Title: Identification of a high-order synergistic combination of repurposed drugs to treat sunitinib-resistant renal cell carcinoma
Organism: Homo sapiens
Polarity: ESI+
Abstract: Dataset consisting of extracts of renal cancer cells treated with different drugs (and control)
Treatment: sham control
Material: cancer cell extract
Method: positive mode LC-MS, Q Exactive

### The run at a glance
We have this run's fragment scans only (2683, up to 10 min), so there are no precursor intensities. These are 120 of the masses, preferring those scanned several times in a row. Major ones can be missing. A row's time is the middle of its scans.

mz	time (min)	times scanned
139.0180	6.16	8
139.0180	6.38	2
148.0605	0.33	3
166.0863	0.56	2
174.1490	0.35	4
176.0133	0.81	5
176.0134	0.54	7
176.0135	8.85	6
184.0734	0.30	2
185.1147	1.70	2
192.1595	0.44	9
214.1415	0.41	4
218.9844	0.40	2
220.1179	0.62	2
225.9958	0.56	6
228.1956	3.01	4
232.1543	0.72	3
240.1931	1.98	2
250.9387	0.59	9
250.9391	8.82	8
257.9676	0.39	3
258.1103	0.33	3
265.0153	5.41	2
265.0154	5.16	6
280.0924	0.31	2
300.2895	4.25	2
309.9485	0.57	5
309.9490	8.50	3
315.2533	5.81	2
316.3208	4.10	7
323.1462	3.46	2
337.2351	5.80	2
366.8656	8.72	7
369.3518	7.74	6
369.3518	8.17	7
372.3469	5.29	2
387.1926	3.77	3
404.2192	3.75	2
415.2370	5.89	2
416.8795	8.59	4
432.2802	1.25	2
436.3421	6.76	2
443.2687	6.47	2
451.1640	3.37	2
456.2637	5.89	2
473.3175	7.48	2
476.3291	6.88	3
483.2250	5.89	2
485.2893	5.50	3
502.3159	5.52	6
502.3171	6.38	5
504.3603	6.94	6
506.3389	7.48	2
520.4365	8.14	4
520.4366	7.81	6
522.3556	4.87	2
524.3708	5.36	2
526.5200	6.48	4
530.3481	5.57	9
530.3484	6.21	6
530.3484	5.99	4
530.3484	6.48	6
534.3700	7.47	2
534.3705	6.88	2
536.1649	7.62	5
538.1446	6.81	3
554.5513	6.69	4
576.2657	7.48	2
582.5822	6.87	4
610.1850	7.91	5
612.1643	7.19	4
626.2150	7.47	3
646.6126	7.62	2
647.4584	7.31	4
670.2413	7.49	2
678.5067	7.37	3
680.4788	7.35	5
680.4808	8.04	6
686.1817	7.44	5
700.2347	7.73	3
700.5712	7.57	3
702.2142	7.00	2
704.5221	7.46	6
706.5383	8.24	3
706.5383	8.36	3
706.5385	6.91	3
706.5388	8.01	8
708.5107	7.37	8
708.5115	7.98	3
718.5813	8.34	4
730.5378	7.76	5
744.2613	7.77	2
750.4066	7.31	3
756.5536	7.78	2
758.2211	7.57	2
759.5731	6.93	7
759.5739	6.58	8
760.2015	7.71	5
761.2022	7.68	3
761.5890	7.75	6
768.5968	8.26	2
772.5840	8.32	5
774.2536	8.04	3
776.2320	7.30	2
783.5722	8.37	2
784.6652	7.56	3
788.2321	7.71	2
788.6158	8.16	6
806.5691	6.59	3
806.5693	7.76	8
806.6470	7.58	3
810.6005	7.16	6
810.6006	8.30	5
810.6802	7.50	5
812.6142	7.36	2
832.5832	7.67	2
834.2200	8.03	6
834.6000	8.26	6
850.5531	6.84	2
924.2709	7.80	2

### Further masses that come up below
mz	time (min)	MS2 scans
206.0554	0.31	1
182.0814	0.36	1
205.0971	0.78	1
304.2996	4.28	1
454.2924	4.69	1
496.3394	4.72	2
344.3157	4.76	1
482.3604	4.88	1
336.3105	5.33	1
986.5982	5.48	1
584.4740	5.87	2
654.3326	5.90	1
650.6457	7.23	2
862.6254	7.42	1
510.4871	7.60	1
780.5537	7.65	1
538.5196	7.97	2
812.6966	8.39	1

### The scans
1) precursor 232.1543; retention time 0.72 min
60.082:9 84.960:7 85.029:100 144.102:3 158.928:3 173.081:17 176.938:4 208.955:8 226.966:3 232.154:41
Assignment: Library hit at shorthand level: CAR 4:0 | C11H22NO4 | [M]+.
Peaks:
60.082: C3H10N+
85.029: C4H5O2+
144.102: C7H14NO2+
173.081: C8H13O4+
232.154: C11H22NO4+ (precursor)

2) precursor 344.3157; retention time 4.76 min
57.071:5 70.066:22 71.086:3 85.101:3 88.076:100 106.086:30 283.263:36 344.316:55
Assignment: Tentatively N,N-bis(2-hydroxyethyl)hexadecanamide, CCCCCCCCCCCCCCCC(=O)N(CCO)CCO or a related isomer (C20H41NO3, [M+H]+). Estimated probability 0.65. Likely class: Fatty Acyls.
Peaks:
57.071: C4H9+
70.066: C4H8N+
88.076: C4H10NO+
106.086: C4H12NO2+
283.263: C18H35O2+
344.316: C20H42NO3+ (precursor)

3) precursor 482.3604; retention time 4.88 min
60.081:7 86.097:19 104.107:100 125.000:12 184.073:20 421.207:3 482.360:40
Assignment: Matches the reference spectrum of LPC O-16:0: C24H52NO6P, ion [M+H]+.
Peaks:
60.081: C3H10N+
86.097: C5H12N+
104.107: C5H14NO+
125.000: C2H6O4P+
184.073: C5H15NO4P+
482.360: C24H53NO6P+ (precursor)

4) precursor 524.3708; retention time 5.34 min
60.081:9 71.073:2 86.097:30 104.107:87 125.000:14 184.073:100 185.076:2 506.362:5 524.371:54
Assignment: lysophosphatidylcholine; LPC 18:0; C26H54NO7P; [M+H]+.
Peaks:
60.081: C3H10N+
86.097: C5H12N+
104.107: C5H14NO+
125.000: C2H6O4P+
184.073: C5H15NO4P+
506.362: C26H53NO6P+
524.371: C26H55NO7P+ (precursor)

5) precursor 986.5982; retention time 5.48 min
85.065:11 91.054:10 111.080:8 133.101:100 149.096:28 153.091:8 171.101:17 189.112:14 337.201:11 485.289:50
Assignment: [2M+NH4]+ of C29H40O6, probably CCCc1ccc(C2OC(C(O)CO)C3OC(c4ccc(CCC)cc4)OC(CCC)C3O2)cc1. This ion alone may not settle the call. Estimated probability 0.75.
Peaks:
85.065: C5H9O+
91.054: C7H7+ benzyl/tropylium
111.080: C7H11O+
133.101: C10H13+
149.096: C10H13O+
153.091: C9H13O2+
171.101: C9H15O3+
189.112: C9H17O4+
337.201: C19H29O5+
485.289: C29H41O6+

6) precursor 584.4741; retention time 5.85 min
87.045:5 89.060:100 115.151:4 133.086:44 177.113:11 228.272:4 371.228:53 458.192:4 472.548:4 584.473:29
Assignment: Tentatively CCCCCCCCCCCCCCOCCOCCOCCOCCOCCOCCOCCOCCO or a related isomer (C30H62O9, [M+NH4]+). Estimated probability 0.59.
Peaks:
87.045: C4H7O2+
89.060: C4H9O2+
133.086: C6H13O3+
177.113: C8H17O4+
371.228: C16H35O9+
584.473: C30H66NO9+ (precursor)

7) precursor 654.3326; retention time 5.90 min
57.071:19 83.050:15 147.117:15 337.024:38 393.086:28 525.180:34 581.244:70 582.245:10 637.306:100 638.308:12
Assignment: Tentatively CC(C)(C)c1ccc(OP2(=O)OCC3(CO2)COP(=O)(Oc2ccc(C(C)(C)C)cc2C(C)(C)C)OC3)c(C(C)(C)C)c1 (C33H50O8P2, [M+NH4]+). Estimated probability 0.64.
Peaks:
57.071: C4H9+
83.050: C5H7O+
147.117: C11H15+
337.024: C11H15O8P2+
393.086: C15H23O8P2+
525.180: C25H35O8P2+
581.244: C29H43O8P2+
637.306: C33H51O8P2+
Candidates for C33H50O8P2 [M+NH4]+, with the chance of each:
CC(C)(C)c1ccc(OP2(=O)OCC3(CO2)COP(=O)(Oc2ccc(C(C)(C)C)cc2C(C)(C)C)OC3)c(C(C)(C)C)c1 (0.64)
something else (0.36)

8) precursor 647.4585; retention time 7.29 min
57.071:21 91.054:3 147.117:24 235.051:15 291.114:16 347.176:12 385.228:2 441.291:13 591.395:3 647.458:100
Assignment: Tentatively Irgafos 168, CC(C)(C)c1ccc(OP(Oc2ccc(C(C)(C)C)cc2C(C)(C)C)Oc2ccc(C(C)(C)C)cc2C(C)(C)C)c(C(C)(C)C)c1 (C42H63O3P, [M+H]+). Estimated probability 0.51.
Peaks:
57.071: C4H9+
91.054: C7H7+
147.117: C11H15+
235.051: C12H12O3P+
291.114: C16H20O3P+
347.176: C20H28O3P+
591.395: C38H56O3P+
647.458: C42H64O3P+ (precursor)
Candidates for C42H63O3P [M+H]+, with the chance of each:
Irgafos 168, CC(C)(C)c1ccc(OP(Oc2ccc(C(C)(C)C)cc2C(C)(C)C)Oc2ccc(C(C)(C)C)cc2C(C)(C)C)c(C(C)(C)C)c1 (0.51)
tris(3,5-ditert-butylphenyl) phosphite, CC(C)(C)c1cc(OP(Oc2cc(C(C)(C)C)cc(C(C)(C)C)c2)Oc2cc(C(C)(C)C)cc(C(C)(C)C)c2)cc(C(C)(C)C)c1 (0.07)
something else (0.42)

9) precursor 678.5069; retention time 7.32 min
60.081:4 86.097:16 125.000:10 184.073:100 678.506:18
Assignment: Lipid: PC 28:0 (C36H72NO8P, [M+H]+).
Peaks:
86.097: C5H12N+
125.000: C2H6O4P+
184.073: C5H15NO4P+
678.506: C36H73NO8P+ (precursor)

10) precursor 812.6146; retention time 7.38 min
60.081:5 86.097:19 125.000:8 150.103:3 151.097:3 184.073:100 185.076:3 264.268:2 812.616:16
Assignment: phosphatidylcholine; PC 38:3; C46H86NO8P; [M+H]+.
Peaks:
60.081: C3H10N+
86.097: C5H12N+
125.000: C2H6O4P+
184.073: C5H15NO4P+
812.616: C46H87NO8P+ (precursor)

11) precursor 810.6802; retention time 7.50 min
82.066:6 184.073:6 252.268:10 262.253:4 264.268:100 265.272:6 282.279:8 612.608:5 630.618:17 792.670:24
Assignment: hexosylceramide; HexCer 18:1;O2/24:1; C48H91NO8; [M+H]+.
Peaks:
82.066: C5H8N+
252.268: C17H34N+
262.253: C18H32N+
264.268: C18H34N+
282.279: C18H36NO+
612.608: C42H78NO+
630.618: C42H80NO2+
792.670: C48H90NO7+

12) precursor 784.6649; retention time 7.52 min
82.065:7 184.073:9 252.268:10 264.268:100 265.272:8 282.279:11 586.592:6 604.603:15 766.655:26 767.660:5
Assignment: Level 3: HexCer 18:1;O2/22:0 | C46H89NO8 | [M+H]+. Double-bond positions are not determined.
Peaks:
82.065: C5H8N+
252.268: C17H34N+
264.268: C18H34N+
282.279: C18H36NO+
586.592: C40H76NO+
604.603: C40H78NO2+
766.655: C46H88NO7+

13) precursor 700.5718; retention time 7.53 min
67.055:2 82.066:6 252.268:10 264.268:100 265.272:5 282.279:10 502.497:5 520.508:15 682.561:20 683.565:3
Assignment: HexCer 18:1;O2/16:0, C40H77NO8, [M+H]+; hexosylceramide by its class-specific fragments.
Peaks:
82.066: C5H8N+
252.268: C17H34N+
264.268: C18H34N+
282.279: C18H36NO+
502.497: C34H64NO+
520.508: C34H66NO2+
682.561: C40H76NO7+

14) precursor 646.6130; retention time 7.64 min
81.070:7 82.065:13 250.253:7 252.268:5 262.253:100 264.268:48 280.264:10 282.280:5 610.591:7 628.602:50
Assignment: Level 3: Cer 42:3;O2 | C42H79NO3 | [M+H]+.
Peaks:
81.070: C6H9+
82.065: C5H8N+
250.253: C17H32N+
252.268: C17H34N+
262.253: C18H32N+
264.268: C18H34N+
280.264: C18H34NO+
282.280: C18H36NO+
610.591: C42H76NO+
628.602: C42H78NO2+

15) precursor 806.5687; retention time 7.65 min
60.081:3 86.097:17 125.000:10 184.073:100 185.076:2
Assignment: Fragments are those of a phosphatidylcholine. Mass fits PC 38:6, C46H80NO8P, as [M+H]+.
Peaks:
86.097: C5H12N+
125.000: C2H6O4P+
184.073: C5H15NO4P+

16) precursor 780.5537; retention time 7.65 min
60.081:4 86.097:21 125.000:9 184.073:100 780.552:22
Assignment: Fragments are those of a phosphatidylcholine. Mass fits PC 36:5, C44H78NO8P, as [M+H]+. Only the total of carbons and double bonds is known.
Peaks:
86.097: C5H12N+
125.000: C2H6O4P+
184.073: C5H15NO4P+
780.552: C44H79NO8P+ (precursor)

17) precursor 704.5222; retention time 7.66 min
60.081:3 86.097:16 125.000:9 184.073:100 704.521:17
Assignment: phosphatidylcholine; PC 30:1; C38H74NO8P; [M+H]+.
Peaks:
86.097: C5H12N+
125.000: C2H6O4P+
184.073: C5H15NO4P+
704.521: C38H75NO8P+ (precursor)

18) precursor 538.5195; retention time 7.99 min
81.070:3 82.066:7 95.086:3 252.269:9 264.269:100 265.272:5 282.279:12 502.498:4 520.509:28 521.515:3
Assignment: [M+H]+ of Cer 18:1;O2/16:0, C34H67NO3 (rule-based lipid annotation).
Peaks:
82.066: C5H8N+
252.269: C17H34N+
264.269: C18H34N+
282.279: C18H36NO+
520.509: C34H66NO2+

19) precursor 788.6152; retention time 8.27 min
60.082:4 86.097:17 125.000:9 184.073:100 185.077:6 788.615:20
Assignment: Fragments are those of a phosphatidylcholine. Mass fits PC 36:1, C44H86NO8P, as [M+H]+.
Peaks:
86.097: C5H12N+
125.000: C2H6O4P+
184.073: C5H15NO4P+
788.615: C44H87NO8P+ (precursor)

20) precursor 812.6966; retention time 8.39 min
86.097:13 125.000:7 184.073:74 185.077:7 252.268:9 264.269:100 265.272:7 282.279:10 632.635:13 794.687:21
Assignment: The fragments point to hexosylceramide: HexCer 18:1;O2/24:0, C48H93NO8, [M+H]+.
Peaks:
252.268: C17H34N+
264.269: C18H34N+
282.279: C18H36NO+
632.635: C42H82NO2+
794.687: C48H92NO7+

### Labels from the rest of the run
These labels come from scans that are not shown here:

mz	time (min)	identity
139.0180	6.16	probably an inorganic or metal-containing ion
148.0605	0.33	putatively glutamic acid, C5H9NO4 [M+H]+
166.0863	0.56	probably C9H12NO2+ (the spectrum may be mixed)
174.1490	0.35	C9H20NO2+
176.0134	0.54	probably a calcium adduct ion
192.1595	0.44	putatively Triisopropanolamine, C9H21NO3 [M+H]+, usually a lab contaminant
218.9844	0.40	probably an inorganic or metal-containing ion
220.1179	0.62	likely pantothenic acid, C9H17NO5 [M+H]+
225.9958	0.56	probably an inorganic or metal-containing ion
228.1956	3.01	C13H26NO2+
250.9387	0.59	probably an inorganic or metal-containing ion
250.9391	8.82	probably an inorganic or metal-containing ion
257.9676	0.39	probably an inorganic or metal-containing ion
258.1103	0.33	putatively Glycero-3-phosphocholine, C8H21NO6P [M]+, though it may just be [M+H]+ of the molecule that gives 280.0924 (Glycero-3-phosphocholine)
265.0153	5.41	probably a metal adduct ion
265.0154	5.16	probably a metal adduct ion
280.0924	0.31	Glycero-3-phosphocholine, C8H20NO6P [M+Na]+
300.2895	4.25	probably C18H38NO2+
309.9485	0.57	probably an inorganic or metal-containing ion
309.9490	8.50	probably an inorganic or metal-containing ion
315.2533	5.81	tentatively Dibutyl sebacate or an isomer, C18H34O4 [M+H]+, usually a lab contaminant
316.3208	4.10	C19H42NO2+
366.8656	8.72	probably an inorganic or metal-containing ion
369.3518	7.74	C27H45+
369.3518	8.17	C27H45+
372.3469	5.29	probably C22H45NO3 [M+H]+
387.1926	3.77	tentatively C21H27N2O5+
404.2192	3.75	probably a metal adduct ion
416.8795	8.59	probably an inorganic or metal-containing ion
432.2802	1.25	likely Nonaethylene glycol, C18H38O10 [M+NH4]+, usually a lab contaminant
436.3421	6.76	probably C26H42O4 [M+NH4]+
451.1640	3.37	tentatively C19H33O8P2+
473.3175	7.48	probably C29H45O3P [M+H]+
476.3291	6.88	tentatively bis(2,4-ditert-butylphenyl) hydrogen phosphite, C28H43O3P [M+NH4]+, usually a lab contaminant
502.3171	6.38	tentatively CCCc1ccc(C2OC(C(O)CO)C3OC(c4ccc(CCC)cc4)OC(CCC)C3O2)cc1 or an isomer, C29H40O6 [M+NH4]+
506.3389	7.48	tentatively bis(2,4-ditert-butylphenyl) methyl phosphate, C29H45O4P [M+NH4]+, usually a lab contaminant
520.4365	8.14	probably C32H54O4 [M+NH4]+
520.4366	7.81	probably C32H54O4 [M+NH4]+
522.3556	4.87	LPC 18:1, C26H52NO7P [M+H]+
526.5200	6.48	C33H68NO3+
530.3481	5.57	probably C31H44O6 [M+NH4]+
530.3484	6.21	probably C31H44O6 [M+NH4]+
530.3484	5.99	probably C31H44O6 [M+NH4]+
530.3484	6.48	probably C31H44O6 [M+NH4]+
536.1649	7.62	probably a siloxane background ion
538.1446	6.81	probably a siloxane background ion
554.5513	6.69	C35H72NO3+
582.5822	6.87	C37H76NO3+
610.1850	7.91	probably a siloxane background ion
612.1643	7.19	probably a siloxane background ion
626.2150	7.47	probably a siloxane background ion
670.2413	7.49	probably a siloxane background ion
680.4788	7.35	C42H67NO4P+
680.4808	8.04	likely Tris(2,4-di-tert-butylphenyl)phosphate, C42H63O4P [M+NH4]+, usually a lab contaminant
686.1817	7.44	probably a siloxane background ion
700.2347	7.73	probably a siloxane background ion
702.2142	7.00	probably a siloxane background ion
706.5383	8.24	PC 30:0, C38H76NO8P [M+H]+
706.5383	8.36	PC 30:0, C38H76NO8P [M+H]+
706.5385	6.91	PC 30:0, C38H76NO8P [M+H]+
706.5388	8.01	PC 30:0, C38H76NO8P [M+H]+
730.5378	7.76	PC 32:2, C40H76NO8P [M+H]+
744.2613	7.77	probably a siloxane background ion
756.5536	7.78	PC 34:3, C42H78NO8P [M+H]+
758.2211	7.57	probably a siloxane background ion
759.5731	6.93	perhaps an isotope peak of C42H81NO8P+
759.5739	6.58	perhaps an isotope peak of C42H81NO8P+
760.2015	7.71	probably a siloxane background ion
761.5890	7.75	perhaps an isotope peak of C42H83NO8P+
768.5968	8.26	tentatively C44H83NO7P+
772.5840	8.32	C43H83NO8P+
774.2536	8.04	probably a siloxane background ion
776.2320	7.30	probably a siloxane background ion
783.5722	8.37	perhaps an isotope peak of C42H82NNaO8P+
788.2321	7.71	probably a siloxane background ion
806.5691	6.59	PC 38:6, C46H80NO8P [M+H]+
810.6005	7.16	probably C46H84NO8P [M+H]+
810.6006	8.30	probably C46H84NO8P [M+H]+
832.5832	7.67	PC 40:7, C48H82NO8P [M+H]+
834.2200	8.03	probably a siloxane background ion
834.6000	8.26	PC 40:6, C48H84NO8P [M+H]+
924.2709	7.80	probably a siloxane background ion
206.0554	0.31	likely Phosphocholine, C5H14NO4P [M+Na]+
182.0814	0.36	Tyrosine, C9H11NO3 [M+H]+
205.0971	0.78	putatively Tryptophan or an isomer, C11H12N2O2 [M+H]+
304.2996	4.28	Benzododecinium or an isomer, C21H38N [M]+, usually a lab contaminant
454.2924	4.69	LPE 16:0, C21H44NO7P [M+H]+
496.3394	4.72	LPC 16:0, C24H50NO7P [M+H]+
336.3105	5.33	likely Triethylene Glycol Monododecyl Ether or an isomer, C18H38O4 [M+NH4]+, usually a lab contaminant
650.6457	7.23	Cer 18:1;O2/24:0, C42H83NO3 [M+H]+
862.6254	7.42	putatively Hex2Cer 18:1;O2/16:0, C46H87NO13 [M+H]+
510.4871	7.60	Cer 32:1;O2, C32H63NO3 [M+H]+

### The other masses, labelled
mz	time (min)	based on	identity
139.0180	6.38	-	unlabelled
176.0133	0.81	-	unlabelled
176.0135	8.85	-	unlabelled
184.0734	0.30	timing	probably [M+H]+ of the molecule that gives 206.0554 (likely Phosphocholine)
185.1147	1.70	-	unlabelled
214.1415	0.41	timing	probably [M+Na]+ of the molecule that gives 192.1595 (putatively Triisopropanolamine), usually a lab contaminant
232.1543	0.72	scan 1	putatively CAR 4:0, C11H22NO4 [M]+
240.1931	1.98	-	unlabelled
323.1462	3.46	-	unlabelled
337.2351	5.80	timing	probably [M+Na]+ of the molecule that gives 315.2533 (tentatively Dibutyl sebacate or an isomer), usually a lab contaminant
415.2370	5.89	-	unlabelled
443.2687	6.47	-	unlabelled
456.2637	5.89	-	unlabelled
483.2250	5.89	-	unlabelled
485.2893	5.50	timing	probably [M+H]+ of the molecule that gives 986.5982 (C29H40O6)
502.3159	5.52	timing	probably [M+NH4]+ of the molecule that gives 986.5982 (C29H40O6)
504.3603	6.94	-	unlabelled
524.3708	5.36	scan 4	LPC 18:0, C26H54NO7P [M+H]+
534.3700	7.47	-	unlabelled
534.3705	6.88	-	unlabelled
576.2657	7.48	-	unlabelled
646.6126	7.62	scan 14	Cer 42:3;O2, C42H79NO3 [M+H]+
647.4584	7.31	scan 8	tentatively Irgafos 168, C42H63O3P [M+H]+, usually a lab contaminant
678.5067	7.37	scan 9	PC 28:0, C36H72NO8P [M+H]+
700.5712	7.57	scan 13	HexCer 18:1;O2/16:0, C40H77NO8 [M+H]+
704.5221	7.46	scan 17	PC 30:1, C38H74NO8P [M+H]+
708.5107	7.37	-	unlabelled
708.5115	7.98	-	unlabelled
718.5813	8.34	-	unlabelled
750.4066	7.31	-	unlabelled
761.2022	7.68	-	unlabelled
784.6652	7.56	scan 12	HexCer 18:1;O2/22:0, C46H89NO8 [M+H]+
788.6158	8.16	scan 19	PC 36:1, C44H86NO8P [M+H]+
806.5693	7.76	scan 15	PC 38:6, C46H80NO8P [M+H]+
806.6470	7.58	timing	probably [M+Na]+ of the molecule that gives 784.6652 (HexCer 18:1;O2/22:0)
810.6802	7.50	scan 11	HexCer 18:1;O2/24:1, C48H91NO8 [M+H]+
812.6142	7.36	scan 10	PC 38:3, C46H86NO8P [M+H]+
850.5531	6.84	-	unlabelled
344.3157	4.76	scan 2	tentatively N,N-bis(2-hydroxyethyl)hexadecanamide or an isomer, C20H41NO3 [M+H]+, usually a lab contaminant
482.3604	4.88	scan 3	putatively LPC O-16:0, C24H52NO6P [M+H]+
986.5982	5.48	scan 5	likely CCCc1ccc(C2OC(C(O)CO)C3OC(c4ccc(CCC)cc4)OC(CCC)C3O2)cc1, C29H40O6 [2M+NH4]+
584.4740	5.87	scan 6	tentatively CCCCCCCCCCCCCCOCCOCCOCCOCCOCCOCCOCCOCCO or an isomer, C30H62O9 [M+NH4]+, usually a lab contaminant
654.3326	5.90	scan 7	tentatively CC(C)(C)c1ccc(OP2(=O)OCC3(CO2)COP(=O)(Oc2ccc(C(C)(C)C)cc2C(C)(C)C)OC3)c(C(C)(C)C)c1, C33H50O8P2 [M+NH4]+, usually a lab contaminant
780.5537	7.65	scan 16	PC 36:5, C44H78NO8P [M+H]+
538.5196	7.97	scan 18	Cer 18:1;O2/16:0, C34H67NO3 [M+H]+
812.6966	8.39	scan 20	HexCer 18:1;O2/24:0, C48H93NO8 [M+H]+

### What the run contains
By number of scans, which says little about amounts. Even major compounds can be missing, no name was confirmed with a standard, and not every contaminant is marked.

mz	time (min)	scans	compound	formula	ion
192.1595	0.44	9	putatively Triisopropanolamine, usually a lab contaminant	C9H21NO3	[M+H]+
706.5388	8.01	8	PC 30:0	C38H76NO8P	[M+H]+
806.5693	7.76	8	PC 38:6	C46H80NO8P	[M+H]+
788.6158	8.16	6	PC 36:1	C44H86NO8P	[M+H]+
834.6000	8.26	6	PC 40:6	C48H84NO8P	[M+H]+
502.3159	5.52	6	likely CCCc1ccc(C2OC(C(O)CO)C3OC(c4ccc(CCC)cc4)OC(CCC)C3O2)cc1	C29H40O6	probably [M+NH4]+
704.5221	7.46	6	PC 30:1	C38H74NO8P	[M+H]+
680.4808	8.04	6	likely Tris(2,4-di-tert-butylphenyl)phosphate, usually a lab contaminant	C42H63O4P	[M+NH4]+
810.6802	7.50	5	HexCer 18:1;O2/24:1	C48H91NO8	[M+H]+
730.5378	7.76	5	PC 32:2	C40H76NO8P	[M+H]+
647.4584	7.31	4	tentatively Irgafos 168, usually a lab contaminant	C42H63O3P	[M+H]+
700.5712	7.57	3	HexCer 18:1;O2/16:0	C40H77NO8	[M+H]+
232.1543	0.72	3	putatively CAR 4:0	C11H22NO4	[M]+
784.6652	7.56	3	HexCer 18:1;O2/22:0	C46H89NO8	[M+H]+
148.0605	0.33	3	putatively glutamic acid	C5H9NO4	[M+H]+
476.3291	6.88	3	tentatively bis(2,4-ditert-butylphenyl) hydrogen phosphite, usually a lab contaminant	C28H43O3P	[M+NH4]+
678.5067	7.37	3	PC 28:0	C36H72NO8P	[M+H]+
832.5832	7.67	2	PC 40:7	C48H82NO8P	[M+H]+
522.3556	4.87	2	LPC 18:1	C26H52NO7P	[M+H]+
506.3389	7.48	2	tentatively bis(2,4-ditert-butylphenyl) methyl phosphate, usually a lab contaminant	C29H45O4P	[M+NH4]+
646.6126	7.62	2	Cer 42:3;O2	C42H79NO3	[M+H]+
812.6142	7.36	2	PC 38:3	C46H86NO8P	[M+H]+
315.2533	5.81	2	tentatively Dibutyl sebacate or an isomer, usually a lab contaminant	C18H34O4	[M+H]+
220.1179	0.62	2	likely pantothenic acid	C9H17NO5	[M+H]+
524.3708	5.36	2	LPC 18:0	C26H54NO7P	[M+H]+
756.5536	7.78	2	PC 34:3	C42H78NO8P	[M+H]+
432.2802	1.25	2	likely Nonaethylene glycol, usually a lab contaminant	C18H38O10	[M+NH4]+
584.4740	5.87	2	tentatively CCCCCCCCCCCCCCOCCOCCOCCOCCOCCOCCOCCOCCO or an isomer, usually a lab contaminant	C30H62O9	[M+NH4]+
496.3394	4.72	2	LPC 16:0	C24H50NO7P	[M+H]+
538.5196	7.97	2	Cer 18:1;O2/16:0	C34H67NO3	[M+H]+
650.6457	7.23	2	Cer 18:1;O2/24:0	C42H83NO3	[M+H]+
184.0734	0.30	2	likely Phosphocholine	C5H14NO4P	probably [M+H]+
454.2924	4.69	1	LPE 16:0	C21H44NO7P	[M+H]+
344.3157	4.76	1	tentatively N,N-bis(2-hydroxyethyl)hexadecanamide or an isomer, usually a lab contaminant	C20H41NO3	[M+H]+
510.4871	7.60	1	Cer 32:1;O2	C32H63NO3	[M+H]+
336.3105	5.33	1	likely Triethylene Glycol Monododecyl Ether or an isomer, usually a lab contaminant	C18H38O4	[M+NH4]+
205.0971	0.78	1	putatively Tryptophan or an isomer	C11H12N2O2	[M+H]+
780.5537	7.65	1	PC 36:5	C44H78NO8P	[M+H]+
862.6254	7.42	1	putatively Hex2Cer 18:1;O2/16:0	C46H87NO13	[M+H]+
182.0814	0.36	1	Tyrosine	C9H11NO3	[M+H]+
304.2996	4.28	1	Benzododecinium or an isomer, usually a lab contaminant	C21H38N	[M]+
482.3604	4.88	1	putatively LPC O-16:0	C24H52NO6P	[M+H]+
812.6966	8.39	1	HexCer 18:1;O2/24:0	C48H93NO8	[M+H]+
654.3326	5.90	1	tentatively CC(C)(C)c1ccc(OP2(=O)OCC3(CO2)COP(=O)(Oc2ccc(C(C)(C)C)cc2C(C)(C)C)OC3)c(C(C)(C)C)c1, usually a lab contaminant	C33H50O8P2	[M+NH4]+